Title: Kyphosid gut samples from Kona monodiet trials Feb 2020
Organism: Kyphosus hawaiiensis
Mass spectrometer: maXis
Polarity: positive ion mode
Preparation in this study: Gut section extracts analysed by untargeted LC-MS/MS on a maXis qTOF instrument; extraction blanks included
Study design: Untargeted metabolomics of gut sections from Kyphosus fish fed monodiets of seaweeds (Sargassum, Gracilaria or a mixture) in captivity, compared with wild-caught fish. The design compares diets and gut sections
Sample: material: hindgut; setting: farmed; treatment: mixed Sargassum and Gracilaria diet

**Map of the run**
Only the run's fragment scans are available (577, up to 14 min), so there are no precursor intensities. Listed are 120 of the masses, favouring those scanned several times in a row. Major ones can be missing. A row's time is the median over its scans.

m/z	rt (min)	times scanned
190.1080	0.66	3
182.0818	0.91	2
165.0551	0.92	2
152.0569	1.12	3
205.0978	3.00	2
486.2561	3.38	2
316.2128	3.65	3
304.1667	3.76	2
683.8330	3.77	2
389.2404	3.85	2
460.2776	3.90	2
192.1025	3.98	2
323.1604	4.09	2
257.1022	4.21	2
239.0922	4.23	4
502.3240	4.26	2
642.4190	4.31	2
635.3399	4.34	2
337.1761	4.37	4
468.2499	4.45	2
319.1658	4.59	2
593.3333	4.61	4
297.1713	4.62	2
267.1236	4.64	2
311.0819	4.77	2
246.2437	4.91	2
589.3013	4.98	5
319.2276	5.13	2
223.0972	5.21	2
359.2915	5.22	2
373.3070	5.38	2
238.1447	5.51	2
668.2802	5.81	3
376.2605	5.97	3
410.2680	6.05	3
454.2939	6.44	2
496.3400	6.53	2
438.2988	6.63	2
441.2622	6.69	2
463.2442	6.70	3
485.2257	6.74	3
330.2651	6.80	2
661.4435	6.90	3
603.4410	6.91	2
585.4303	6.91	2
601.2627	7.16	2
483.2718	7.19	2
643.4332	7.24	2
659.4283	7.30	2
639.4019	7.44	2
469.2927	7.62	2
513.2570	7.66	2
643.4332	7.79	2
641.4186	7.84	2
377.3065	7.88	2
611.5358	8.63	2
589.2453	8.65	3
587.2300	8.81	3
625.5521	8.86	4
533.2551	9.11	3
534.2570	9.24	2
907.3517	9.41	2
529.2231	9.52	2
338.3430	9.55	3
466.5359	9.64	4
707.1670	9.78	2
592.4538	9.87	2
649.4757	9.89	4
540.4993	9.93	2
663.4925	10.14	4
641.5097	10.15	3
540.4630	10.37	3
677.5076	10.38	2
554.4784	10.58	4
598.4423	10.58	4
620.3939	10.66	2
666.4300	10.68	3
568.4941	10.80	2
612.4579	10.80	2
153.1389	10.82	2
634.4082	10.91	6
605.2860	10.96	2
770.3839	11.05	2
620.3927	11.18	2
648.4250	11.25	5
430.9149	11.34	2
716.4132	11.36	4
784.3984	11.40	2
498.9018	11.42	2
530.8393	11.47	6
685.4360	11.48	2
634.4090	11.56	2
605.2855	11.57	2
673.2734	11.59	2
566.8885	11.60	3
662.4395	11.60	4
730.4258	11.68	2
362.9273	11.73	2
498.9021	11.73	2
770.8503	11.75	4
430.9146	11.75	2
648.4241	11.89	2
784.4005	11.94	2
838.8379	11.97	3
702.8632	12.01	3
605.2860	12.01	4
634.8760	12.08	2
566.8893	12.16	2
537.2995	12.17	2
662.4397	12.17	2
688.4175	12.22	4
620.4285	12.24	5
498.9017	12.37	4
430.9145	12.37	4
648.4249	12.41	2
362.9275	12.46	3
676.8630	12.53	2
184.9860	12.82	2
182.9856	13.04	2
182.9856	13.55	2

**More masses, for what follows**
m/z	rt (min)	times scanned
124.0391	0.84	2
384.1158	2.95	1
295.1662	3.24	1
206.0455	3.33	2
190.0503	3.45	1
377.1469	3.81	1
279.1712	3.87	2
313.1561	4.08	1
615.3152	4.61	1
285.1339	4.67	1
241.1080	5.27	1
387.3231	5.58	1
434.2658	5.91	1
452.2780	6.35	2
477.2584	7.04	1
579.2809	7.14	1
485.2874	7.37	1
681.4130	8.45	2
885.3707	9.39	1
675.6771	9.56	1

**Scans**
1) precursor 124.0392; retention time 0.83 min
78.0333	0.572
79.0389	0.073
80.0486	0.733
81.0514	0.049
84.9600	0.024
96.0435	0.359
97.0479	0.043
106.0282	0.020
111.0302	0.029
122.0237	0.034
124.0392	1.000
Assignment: Putatively nicotinic acid (C6H5NO2, [M+H]+): O=C(O)c1cccnc1 The isomer Isonicotinic acid (O=C(O)c1ccncc1) fits about as well. (Organoheterocyclic compounds > Pyridines and derivatives).
Annotated peaks:
124.0392 precursor
106.0282 C6H4NO+ loss of H2O
96.0435 C5H6NO+ loss of CO
80.0486 C5H6N+ loss of CO2
78.0333 C5H4N+ loss of CH2O2

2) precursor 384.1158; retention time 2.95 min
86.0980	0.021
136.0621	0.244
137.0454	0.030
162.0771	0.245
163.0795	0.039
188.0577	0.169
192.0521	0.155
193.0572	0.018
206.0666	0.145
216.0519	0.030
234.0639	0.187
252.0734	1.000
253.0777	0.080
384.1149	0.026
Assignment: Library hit: S-N6-succinyladenosine; C14H17N5O8; [M+H]+; O=C(O)CC(Nc1ncnc2c1ncn2C1OC(CO)C(O)C1O)C(=O)O. Compound class: Nucleosides, nucleotides, and analogues > Purine nucleosides.
Annotated peaks:
384.1149 precursor
252.0734 C9H10N5O4+
234.0639 C11H10N2O4+•
216.0519 C9H6N5O2+
192.0521 C7H6N5O2+
188.0577 C10H8N2O2+•
162.0771 C7H8N5+
136.0621 C5H6N5+ protonated adenine

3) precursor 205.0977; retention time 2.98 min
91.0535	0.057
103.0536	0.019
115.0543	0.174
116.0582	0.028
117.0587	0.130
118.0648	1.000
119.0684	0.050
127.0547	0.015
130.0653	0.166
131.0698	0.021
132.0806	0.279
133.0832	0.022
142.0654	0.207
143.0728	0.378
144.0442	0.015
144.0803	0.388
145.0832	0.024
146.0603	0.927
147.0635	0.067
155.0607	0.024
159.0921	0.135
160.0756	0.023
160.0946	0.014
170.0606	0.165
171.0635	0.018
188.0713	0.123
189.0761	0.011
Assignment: Putatively Tryptophan (C11H12N2O2, [M+H]+): NC(Cc1c[nH]c2ccccc12)C(=O)O. Class: Organoheterocyclic compounds / Indoles and derivatives.
Annotated peaks:
188.0713 C11H10NO2+ loss of NH3
170.0606 C11H8NO+ loss of H2O + NH3
159.0921 C10H11N2+ tryptophan immonium
146.0603 C9H8NO+ loss of C2H5NO
144.0803 C10H10N+ loss of CH3NO2
143.0728 C10H9N+•
142.0654 C10H8N+ loss of CH5NO2
132.0806 C9H10N+ loss of C2H3NO2
130.0653 C9H8N+ indolylmethyl (quinolinium)
127.0547 C10H7+ loss of CH6N2O2
118.0648 C8H8N+ loss of C3H5NO2
115.0543 C9H7+ loss of C2H6N2O2
91.0535 C7H7+

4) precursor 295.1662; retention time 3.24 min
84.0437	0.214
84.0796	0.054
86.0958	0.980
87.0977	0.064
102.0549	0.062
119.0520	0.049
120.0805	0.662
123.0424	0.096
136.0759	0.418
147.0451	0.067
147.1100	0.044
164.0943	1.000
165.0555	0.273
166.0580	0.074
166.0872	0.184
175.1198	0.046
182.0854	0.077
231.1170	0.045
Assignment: Likely H-Leu-Tyr-OH, CC(C)CC(N)C(=O)NC(Cc1ccc(O)cc1)C(=O)O or a close isomer (C15H22N2O4, [M+H]+). Confidence 0.70.
Chance of each structure for C15H22N2O4 [M+H]+:
H-Leu-Tyr-OH, CC(C)CC(N)C(=O)NC(Cc1ccc(O)cc1)C(=O)O 0.15
Ile-Tyr, CCC(C)C(N)C(=O)NC(Cc1ccc(O)cc1)C(=O)O 0.08
2-(6-aminohexanoylamino)-3-(4-hydroxyphenyl)propanoic acid, NCCCCCC(=O)NC(Cc1ccc(O)cc1)C(=O)O 0.04
not listed 0.73
Annotated peaks:
165.0555 C9H9O3+
164.0943 C9H12N2O+•
136.0759 C8H10NO+
120.0805 C8H10N+
102.0549 C4H8NO2+
86.0958 C5H12N+
84.0437 C4H6NO+

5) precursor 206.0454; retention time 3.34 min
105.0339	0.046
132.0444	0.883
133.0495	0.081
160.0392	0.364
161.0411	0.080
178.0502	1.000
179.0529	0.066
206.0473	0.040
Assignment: Neutral formula C10H7NO4 ([M+H]+); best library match xanthurenic acid, SMILES O=C(O)c1cc(=O)c2cccc(O)c2[nH]1. Class: Organoheterocyclic compounds > Quinolines and derivatives.
Annotated peaks:
178.0502 C9H8NO3+ loss of CO
160.0392 C9H6NO2+ loss of CH2O2
132.0444 C8H6NO+ loss of C2H2O3

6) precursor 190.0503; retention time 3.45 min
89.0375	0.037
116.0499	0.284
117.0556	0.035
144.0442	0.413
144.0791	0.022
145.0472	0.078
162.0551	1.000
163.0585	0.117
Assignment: Likely Kynurenic acid, O=C(O)c1cc(=O)c2ccccc2[nH]1 (C10H7NO3, [M+H]+). Confidence 0.79. Class: Quinolines and derivatives.
Chance of each structure for C10H7NO3 [M+H]+:
Kynurenic acid, O=C(O)c1cc(=O)c2ccccc2[nH]1 0.79
8-hydroxy-2-quinolinecarboxylic acid, O=C(O)c1ccc2cccc(O)c2n1 0.05
not listed 0.16
Annotated peaks:
162.0551 C9H8NO2+ loss of CO
144.0442 C9H6NO+ loss of CH2O2
116.0499 C8H6N+ loss of C2H2O3

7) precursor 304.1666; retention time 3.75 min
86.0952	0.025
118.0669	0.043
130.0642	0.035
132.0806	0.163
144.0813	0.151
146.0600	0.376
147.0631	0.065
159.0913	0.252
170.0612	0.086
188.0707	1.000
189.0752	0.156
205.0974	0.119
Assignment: [M+H]+ of C16H21N3O3; a weak lead is Val-trp, CC(C)C(N)C(=O)NC(Cc1c[nH]c2ccccc12)C(=O)O or something close to it. Confidence 0.63. Class: Carboxylic acids and derivatives.
Annotated peaks:
205.0974 C11H13N2O2+ loss of C5H9NO
188.0707 C11H10NO2+
159.0913 C10H11N2+
146.0600 C9H8NO+
144.0813 C10H10N+
132.0806 C9H10N+

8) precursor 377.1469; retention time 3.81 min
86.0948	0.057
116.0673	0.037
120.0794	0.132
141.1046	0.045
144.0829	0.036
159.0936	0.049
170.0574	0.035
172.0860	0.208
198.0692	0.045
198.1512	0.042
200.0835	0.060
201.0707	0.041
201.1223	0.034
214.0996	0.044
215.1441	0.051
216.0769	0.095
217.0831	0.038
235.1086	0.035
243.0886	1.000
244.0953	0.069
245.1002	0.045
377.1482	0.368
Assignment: C17H20N4O6, seen as [M+H]+; assigned to Riboflavin, Cc1cc2nc3c(=O)[nH]c(=O)nc-3n(CC(O)C(O)C(O)CO)c2cc1C. Confidence 0.91.
Chance of each structure for C17H20N4O6 [M+H]+:
Riboflavin, Cc1cc2nc3c(=O)[nH]c(=O)nc-3n(CC(O)C(O)C(O)CO)c2cc1C 0.91
not listed 0.09
Annotated peaks:
377.1482 precursor
216.0769 C11H10N3O2+
172.0860 C10H10N3+

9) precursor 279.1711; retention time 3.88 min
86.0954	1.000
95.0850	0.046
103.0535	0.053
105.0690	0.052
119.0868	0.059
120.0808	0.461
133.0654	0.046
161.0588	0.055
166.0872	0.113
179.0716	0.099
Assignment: [M+H]+ of C15H22N2O3; a weak lead is H-Leu-Phe-OH, CC(C)CC(N)C(=O)NC(Cc1ccccc1)C(=O)O or something close to it. Confidence 0.65. Class: Carboxylic acids and derivatives. This scan alone may not settle the call.
Chance of each structure for C15H22N2O3 [M+H]+:
H-Leu-Phe-OH, CC(C)CC(N)C(=O)NC(Cc1ccccc1)C(=O)O 0.24
H-Ile-Phe, CCC(C)C(N)C(=O)NC(Cc1ccccc1)C(=O)O 0.08
not listed 0.68
Annotated peaks:
161.0588 C10H9O2+
133.0654 C9H9O+
120.0808 C8H10N+
105.0690 C8H9+
103.0535 C8H7+
95.0850 C7H11+
86.0954 C5H12N+

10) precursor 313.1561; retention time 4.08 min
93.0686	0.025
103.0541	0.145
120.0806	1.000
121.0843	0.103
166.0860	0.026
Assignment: Likely Phe-Phe, NC(Cc1ccccc1)C(=O)NC(Cc1ccccc1)C(=O)O or a close isomer (C18H20N2O3, [M+H]+). Confidence 0.89. Class: Carboxylic acids and derivatives.
Annotated peaks:
120.0806 C8H10N+
103.0541 C8H7+

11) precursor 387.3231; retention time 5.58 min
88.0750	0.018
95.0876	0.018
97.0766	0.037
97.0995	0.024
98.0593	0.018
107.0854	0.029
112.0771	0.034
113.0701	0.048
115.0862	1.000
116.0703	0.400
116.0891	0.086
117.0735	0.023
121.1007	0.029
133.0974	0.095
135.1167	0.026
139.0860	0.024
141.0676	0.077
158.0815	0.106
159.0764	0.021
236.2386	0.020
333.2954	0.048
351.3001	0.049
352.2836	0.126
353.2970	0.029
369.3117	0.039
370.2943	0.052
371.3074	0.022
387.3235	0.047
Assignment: [M+H]+ of C21H42N2O4; a weak lead is 3-hydroxyhexadecanoyl ornithine, CCCCCCCCCCCCCC(O)CC(=O)NC(CCCN)C(=O)O or something close to it. Confidence 0.60. Class: Carboxylic acids and derivatives.
Annotated peaks:
387.3235 precursor
370.2943 C21H40NO4+ loss of NH3
352.2836 C21H38NO3+ loss of H2O + NH3
351.3001 C21H39N2O2+ loss of 2 H2O
158.0815 C7H12NO3+
133.0974 C5H13N2O2+
116.0703 C5H10NO2+
115.0862 C5H11N2O+
113.0701 C5H9N2O+

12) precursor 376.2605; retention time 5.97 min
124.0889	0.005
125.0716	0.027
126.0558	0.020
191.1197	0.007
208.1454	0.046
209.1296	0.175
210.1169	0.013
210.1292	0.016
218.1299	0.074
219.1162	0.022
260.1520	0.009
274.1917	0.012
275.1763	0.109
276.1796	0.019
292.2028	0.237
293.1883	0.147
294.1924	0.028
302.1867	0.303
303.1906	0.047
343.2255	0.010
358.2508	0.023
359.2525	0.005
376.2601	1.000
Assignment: Likely CC(C)(C)C(=O)Nc1cc(NC(=O)C(C)(C)C)cc(NC(=O)C(C)(C)C)c1 (C21H33N3O3, [M+H]+). Confidence 0.71. Class: Benzene and substituted derivatives.
Chance of each structure for C21H33N3O3 [M+H]+:
CC(C)(C)C(=O)Nc1cc(NC(=O)C(C)(C)C)cc(NC(=O)C(C)(C)C)c1 0.71
not listed 0.29
Annotated peaks:
376.2601 precursor
302.1867 C17H24N3O2+ loss of C4H10O
275.1763 C16H23N2O2+
274.1917 C16H24N3O+
218.1299 C14H18O2+•
208.1454 C13H20O2+•
126.0558 C6H8NO2+
125.0716 C6H9N2O+

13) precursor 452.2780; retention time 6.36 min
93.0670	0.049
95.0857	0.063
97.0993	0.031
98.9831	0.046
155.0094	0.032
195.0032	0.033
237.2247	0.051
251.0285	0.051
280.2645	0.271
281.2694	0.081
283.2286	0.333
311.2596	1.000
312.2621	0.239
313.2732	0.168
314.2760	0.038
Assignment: Fragments are those of a lysophosphatidylethanolamine. Mass fits LPE 16:1, C21H42NO7P, as [M+H]+.
Annotated peaks:
313.2732 C19H37O3+
283.2286 C20H29N+•
280.2645 C18H34NO+
95.0857 C7H11+

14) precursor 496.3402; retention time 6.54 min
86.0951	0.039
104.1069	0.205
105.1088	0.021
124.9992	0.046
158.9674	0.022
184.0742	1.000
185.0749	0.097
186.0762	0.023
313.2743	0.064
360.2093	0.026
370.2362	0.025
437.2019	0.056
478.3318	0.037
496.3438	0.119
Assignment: lysophosphatidylcholine; LPC 16:0; C24H50NO7P; [M+H]+.
Annotated peaks:
496.3438 precursor
313.2743 C19H37O3+
124.9992 C2H6O4P+
104.1069 C5H14NO+

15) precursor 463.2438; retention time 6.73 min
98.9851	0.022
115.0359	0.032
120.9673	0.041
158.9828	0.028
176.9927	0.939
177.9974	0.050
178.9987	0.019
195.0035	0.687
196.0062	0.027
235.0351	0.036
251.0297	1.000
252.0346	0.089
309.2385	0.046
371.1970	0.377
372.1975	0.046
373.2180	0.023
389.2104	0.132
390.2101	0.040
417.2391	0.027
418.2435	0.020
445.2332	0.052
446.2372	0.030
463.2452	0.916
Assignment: Tentatively the lipid LPG O-14:1 (C20H41O8P, [M+Na]+). Confidence 0.61.
Annotated peaks:
463.2452 precursor
445.2332 C20H39NaO7P+ loss of H2O
309.2385 C17H34NaO3+
251.0297 C6H13NaO7P+
195.0035 C3H9NaO6P+
176.9927 C3H7NaO5P+

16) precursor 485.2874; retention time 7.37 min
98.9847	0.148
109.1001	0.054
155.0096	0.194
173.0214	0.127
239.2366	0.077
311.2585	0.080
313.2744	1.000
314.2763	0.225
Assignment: C22H45O9P, seen as [M+H]+: LPG 16:0. Branching and the place of the chain on the backbone are not determined. (lysophosphatidylglycerol).
Annotated peaks:
313.2744 C19H37O3+
239.2366 C16H31O+
173.0214 C3H10O6P+
155.0096 C3H8O5P+
109.1001 C8H13+

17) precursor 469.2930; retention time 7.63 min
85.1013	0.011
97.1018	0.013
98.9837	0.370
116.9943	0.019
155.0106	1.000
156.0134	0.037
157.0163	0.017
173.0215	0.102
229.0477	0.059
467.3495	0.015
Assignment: Tentatively the lipid LPG O-16:1 (C22H45O8P, [M+H]+). Confidence 0.69.
Annotated peaks:
229.0477 C6H14O7P+
173.0215 C3H10O6P+
155.0106 C3H8O5P+
98.9837 H4O4P+

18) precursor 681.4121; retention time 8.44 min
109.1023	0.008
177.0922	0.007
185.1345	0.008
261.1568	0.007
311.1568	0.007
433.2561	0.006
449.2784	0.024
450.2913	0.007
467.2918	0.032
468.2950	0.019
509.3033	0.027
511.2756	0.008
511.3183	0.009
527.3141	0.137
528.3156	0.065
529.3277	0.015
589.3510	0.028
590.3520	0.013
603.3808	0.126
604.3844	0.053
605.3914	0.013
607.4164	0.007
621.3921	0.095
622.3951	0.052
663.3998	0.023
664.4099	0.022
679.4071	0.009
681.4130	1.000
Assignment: Likely Fucoxanthin, CC(=O)OC1CC(C)(C)C(=C=CC(C)=CC=CC(C)=CC=CC=C(C)C=CC=C(C)C(=O)CC23OC2(C)CC(O)CC3(C)C)C(C)(O)C1 (C42H58O6, [M+Na]+). Confidence 0.80. Class: Prenol lipids.
Chance of each structure for C42H58O6 [M+Na]+:
Fucoxanthin, CC(=O)OC1CC(C)(C)C(=C=CC(C)=CC=CC(C)=CC=CC=C(C)C=CC=C(C)C(=O)CC23OC2(C)CC(O)CC3(C)C)C(C)(O)C1 0.80
CC(=O)OC1CC(C)(C)C2(C=CC(C)=CC=CC(C)=CC=CC=C(C)C=CC=C(C)C(=O)CC34OC3(C)CC(O)CC4(C)C)OC2(C)C1 0.03
not listed 0.17
Annotated peaks:
664.4099 C42H57NaO5+•
663.3998 C42H56NaO5+ loss of H2O
607.4164 C42H55O3+
529.3277 C33H46NaO4+

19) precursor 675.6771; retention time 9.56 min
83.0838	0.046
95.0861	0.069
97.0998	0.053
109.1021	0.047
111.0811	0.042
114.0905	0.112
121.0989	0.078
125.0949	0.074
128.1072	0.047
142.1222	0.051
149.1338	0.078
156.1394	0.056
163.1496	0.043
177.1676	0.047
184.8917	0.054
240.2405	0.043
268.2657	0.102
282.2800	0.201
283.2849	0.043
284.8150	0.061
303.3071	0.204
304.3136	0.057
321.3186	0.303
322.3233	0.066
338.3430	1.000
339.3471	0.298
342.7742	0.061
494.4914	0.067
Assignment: Tentatively the lipid FA 22:1 amide (C22H43NO, [2M+H]+). This ion alone may not settle the call. Confidence 0.79.
Annotated peaks:
494.4914 C32H64NO2+
338.3430 C22H44NO+
282.2800 C18H36NO+
142.1222 C8H16NO+
128.1072 C7H14NO+
114.0905 C6H12NO+
111.0811 C7H11O+
95.0861 C7H11+

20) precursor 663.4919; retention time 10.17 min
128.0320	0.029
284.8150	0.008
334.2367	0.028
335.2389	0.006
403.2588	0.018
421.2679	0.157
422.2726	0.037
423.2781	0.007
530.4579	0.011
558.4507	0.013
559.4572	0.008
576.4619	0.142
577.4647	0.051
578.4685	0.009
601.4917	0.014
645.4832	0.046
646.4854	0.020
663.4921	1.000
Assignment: [M+Na]+ of C36H68N2O7; a weak lead is Topostin D (D640), CCCCCCCCCCCCCC(CC(=O)NCC(=O)NC(CO)C(=O)O)OC(=O)CCCCCCCCCCCC(C)C or something close to it. Confidence 0.53. Class: Carboxylic acids and derivatives.
Annotated peaks:
663.4921 precursor
645.4832 C36H66N2NaO6+ loss of H2O
601.4917 C35H66N2NaO4+ loss of CH2O3
559.4572 C32H63O7+
530.4579 C34H60NO3+
421.2679 C21H38N2NaO5+
334.2367 C20H32NO3+
128.0320 C3H7NNaO3+

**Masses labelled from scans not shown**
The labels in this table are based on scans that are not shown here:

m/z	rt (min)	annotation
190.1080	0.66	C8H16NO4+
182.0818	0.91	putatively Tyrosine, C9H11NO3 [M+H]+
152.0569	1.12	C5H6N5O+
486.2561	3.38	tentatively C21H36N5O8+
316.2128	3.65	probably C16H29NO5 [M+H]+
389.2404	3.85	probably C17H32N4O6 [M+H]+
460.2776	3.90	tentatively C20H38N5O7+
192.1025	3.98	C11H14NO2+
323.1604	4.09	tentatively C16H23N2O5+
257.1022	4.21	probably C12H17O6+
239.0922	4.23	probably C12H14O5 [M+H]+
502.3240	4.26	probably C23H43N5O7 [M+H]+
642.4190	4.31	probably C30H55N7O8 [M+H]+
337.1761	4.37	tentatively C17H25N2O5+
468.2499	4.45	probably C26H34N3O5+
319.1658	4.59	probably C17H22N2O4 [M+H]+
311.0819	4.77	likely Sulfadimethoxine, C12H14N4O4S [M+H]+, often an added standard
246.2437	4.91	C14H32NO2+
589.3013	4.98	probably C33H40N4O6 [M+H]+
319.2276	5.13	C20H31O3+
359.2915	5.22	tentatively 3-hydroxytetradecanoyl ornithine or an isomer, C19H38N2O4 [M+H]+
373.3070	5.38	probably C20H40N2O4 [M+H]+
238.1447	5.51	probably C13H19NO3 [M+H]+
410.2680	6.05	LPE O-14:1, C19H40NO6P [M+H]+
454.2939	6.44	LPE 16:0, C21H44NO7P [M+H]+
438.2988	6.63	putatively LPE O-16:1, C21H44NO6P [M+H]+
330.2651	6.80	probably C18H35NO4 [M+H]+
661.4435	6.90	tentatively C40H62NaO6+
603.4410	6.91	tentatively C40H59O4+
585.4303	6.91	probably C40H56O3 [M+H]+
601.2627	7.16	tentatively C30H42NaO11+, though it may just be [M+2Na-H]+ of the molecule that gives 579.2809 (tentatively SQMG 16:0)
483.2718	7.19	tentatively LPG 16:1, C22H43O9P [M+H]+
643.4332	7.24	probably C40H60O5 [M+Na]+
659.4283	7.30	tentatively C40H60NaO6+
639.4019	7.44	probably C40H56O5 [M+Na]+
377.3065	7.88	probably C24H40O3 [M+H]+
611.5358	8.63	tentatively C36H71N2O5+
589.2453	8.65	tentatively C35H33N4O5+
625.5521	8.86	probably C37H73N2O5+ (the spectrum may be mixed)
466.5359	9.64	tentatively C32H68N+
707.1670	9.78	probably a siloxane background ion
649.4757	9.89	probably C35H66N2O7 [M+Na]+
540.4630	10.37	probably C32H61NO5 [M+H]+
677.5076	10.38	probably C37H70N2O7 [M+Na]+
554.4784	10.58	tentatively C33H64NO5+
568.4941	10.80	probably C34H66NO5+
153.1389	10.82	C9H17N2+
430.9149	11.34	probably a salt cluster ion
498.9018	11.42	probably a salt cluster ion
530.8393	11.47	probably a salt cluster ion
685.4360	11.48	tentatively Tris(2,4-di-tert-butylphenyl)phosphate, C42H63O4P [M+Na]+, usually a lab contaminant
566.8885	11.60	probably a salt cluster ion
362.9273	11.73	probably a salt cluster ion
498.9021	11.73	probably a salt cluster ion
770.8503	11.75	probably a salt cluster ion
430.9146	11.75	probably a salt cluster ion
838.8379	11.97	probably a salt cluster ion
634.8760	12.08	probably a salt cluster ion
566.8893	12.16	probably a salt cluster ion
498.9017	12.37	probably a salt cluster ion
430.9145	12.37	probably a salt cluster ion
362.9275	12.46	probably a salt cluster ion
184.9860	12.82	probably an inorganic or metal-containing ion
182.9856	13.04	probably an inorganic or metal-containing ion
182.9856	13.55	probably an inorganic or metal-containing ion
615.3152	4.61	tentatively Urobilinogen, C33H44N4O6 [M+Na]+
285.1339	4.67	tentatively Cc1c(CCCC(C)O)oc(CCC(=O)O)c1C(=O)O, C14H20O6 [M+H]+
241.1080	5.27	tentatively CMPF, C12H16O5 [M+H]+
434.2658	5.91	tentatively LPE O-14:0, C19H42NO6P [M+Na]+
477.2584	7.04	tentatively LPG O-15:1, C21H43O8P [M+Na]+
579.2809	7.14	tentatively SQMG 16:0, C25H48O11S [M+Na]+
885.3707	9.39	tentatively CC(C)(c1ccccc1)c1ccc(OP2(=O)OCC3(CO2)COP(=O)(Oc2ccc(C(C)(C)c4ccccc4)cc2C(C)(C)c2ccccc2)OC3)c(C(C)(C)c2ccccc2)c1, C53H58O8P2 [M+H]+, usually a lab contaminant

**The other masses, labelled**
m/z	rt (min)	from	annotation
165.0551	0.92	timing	probably [M+H-NH3]+ of the molecule that gives 182.0818 (putatively Tyrosine)
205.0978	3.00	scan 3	putatively Tryptophan, C11H12N2O2 [M+H]+
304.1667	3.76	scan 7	tentatively Val-trp or an isomer, C16H21N3O3 [M+H]+
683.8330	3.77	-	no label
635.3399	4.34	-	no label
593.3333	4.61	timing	probably [M+H]+ of the molecule that gives 615.3152 (tentatively Urobilinogen)
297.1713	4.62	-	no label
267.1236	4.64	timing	probably [M+H-H2O]+ of the molecule that gives 285.1339 (tentatively Cc1c(CCCC(C)O)oc(CCC(=O)O)c1C(=O)O)
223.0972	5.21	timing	probably [M+H-H2O]+ of the molecule that gives 241.1080 (tentatively CMPF)
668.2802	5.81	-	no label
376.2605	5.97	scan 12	likely CC(C)(C)C(=O)Nc1cc(NC(=O)C(C)(C)C)cc(NC(=O)C(C)(C)C)c1, C21H33N3O3 [M+H]+, usually a lab contaminant
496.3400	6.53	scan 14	LPC 16:0, C24H50NO7P [M+H]+
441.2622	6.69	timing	probably [M+H]+ of the molecule that gives 463.2442 (tentatively LPG O-14:1)
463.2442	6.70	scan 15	tentatively LPG O-14:1, C20H41O8P [M+Na]+
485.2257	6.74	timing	probably [M+2Na-H]+ of the molecule that gives 463.2442 (tentatively LPG O-14:1)
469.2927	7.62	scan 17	tentatively LPG O-16:1, C22H45O8P [M+H]+
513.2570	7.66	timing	probably [M+2Na-H]+ of the molecule that gives 469.2927 (tentatively LPG O-16:1)
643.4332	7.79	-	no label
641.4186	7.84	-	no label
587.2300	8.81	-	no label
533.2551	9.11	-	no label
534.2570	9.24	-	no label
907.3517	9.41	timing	probably [M+Na]+ of the molecule that gives 885.3707 (C53H58O8P2), usually a lab contaminant
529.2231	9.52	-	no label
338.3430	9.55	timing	probably [M+H]+ of the molecule that gives 675.6771 (tentatively FA 22:1 amide), usually a lab contaminant
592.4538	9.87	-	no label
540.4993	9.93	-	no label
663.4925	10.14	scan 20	tentatively Topostin D (D640) or an isomer, C36H68N2O7 [M+Na]+
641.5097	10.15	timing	probably [M+H]+ of the molecule that gives 663.4925 (tentatively Topostin D (D640) or an isomer)
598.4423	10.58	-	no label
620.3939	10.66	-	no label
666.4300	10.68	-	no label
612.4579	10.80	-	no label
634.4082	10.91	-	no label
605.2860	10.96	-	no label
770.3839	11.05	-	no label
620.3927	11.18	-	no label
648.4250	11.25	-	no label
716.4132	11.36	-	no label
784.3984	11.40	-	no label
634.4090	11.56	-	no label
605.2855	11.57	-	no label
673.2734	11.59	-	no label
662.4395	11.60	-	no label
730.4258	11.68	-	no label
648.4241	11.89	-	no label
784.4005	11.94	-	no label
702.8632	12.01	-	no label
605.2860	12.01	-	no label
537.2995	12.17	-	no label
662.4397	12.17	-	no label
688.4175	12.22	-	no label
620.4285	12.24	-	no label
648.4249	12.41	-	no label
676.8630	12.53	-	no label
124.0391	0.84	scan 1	putatively nicotinic acid or an isomer, C6H5NO2 [M+H]+
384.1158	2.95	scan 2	putatively S-N6-succinyladenosine, C14H17N5O8 [M+H]+
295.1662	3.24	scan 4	likely H-Leu-Tyr-OH or an isomer, C15H22N2O4 [M+H]+
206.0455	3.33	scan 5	putatively xanthurenic acid, C10H7NO4 [M+H]+
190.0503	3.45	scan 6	likely Kynurenic acid, C10H7NO3 [M+H]+
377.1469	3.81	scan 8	Riboflavin, C17H20N4O6 [M+H]+
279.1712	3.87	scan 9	tentatively H-Leu-Phe-OH or an isomer, C15H22N2O3 [M+H]+
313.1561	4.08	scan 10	likely Phe-Phe or an isomer, C18H20N2O3 [M+H]+
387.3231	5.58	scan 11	tentatively 3-hydroxyhexadecanoyl ornithine or an isomer, C21H42N2O4 [M+H]+
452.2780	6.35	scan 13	LPE 16:1, C21H42NO7P [M+H]+
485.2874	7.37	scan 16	putatively LPG 16:0, C22H45O9P [M+H]+
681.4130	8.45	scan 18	likely Fucoxanthin, C42H58O6 [M+Na]+
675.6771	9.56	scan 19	tentatively FA 22:1 amide, C22H43NO [2M+H]+, usually a lab contaminant

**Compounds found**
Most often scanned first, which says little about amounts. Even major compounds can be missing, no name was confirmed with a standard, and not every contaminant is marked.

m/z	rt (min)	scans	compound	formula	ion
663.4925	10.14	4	tentatively Topostin D (D640) or an isomer	C36H68N2O7	[M+Na]+
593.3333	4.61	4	tentatively Urobilinogen	C33H44N4O6	probably [M+H]+
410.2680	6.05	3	LPE O-14:1	C19H40NO6P	[M+H]+
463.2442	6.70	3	tentatively LPG O-14:1	C20H41O8P	[M+Na]+
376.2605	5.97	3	likely CC(C)(C)C(=O)Nc1cc(NC(=O)C(C)(C)C)cc(NC(=O)C(C)(C)C)c1, usually a lab contaminant	C21H33N3O3	[M+H]+
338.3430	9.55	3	tentatively FA 22:1 amide, usually a lab contaminant	C22H43NO	probably [M+H]+
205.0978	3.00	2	putatively Tryptophan	C11H12N2O2	[M+H]+
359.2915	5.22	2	tentatively 3-hydroxytetradecanoyl ornithine or an isomer	C19H38N2O4	[M+H]+
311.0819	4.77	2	likely Sulfadimethoxine, often an added standard	C12H14N4O4S	[M+H]+
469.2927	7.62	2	tentatively LPG O-16:1	C22H45O8P	[M+H]+
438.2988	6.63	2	putatively LPE O-16:1	C21H44NO6P	[M+H]+
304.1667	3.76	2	tentatively Val-trp or an isomer	C16H21N3O3	[M+H]+
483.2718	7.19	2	tentatively LPG 16:1	C22H43O9P	[M+H]+
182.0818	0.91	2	putatively Tyrosine	C9H11NO3	[M+H]+
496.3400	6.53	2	LPC 16:0	C24H50NO7P	[M+H]+
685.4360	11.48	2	tentatively Tris(2,4-di-tert-butylphenyl)phosphate, usually a lab contaminant	C42H63O4P	[M+Na]+
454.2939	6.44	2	LPE 16:0	C21H44NO7P	[M+H]+
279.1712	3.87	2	tentatively H-Leu-Phe-OH or an isomer	C15H22N2O3	[M+H]+
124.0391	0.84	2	putatively nicotinic acid or an isomer	C6H5NO2	[M+H]+
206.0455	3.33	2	putatively xanthurenic acid	C10H7NO4	[M+H]+
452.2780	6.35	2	LPE 16:1	C21H42NO7P	[M+H]+
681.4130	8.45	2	likely Fucoxanthin	C42H58O6	[M+Na]+
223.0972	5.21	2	tentatively CMPF	C12H16O5	probably [M+H-H2O]+
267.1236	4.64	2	tentatively Cc1c(CCCC(C)O)oc(CCC(=O)O)c1C(=O)O	C14H20O6	probably [M+H-H2O]+
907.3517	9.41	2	tentatively CC(C)(c1ccccc1)c1ccc(OP2(=O)OCC3(CO2)COP(=O)(Oc2ccc(C(C)(C)c4ccccc4)cc2C(C)(C)c2ccccc2)OC3)c(C(C)(C)c2ccccc2)c1, usually a lab contaminant	C53H58O8P2	probably [M+Na]+
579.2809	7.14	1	tentatively SQMG 16:0	C25H48O11S	[M+Na]+
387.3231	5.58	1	tentatively 3-hydroxyhexadecanoyl ornithine or an isomer	C21H42N2O4	[M+H]+
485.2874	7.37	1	putatively LPG 16:0	C22H45O9P	[M+H]+
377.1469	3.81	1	Riboflavin	C17H20N4O6	[M+H]+
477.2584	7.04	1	tentatively LPG O-15:1	C21H43O8P	[M+Na]+
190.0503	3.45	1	likely Kynurenic acid	C10H7NO3	[M+H]+
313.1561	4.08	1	likely Phe-Phe or an isomer	C18H20N2O3	[M+H]+
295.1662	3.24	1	likely H-Leu-Tyr-OH or an isomer	C15H22N2O4	[M+H]+
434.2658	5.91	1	tentatively LPE O-14:0	C19H42NO6P	[M+Na]+
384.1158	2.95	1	putatively S-N6-succinyladenosine	C14H17N5O8	[M+H]+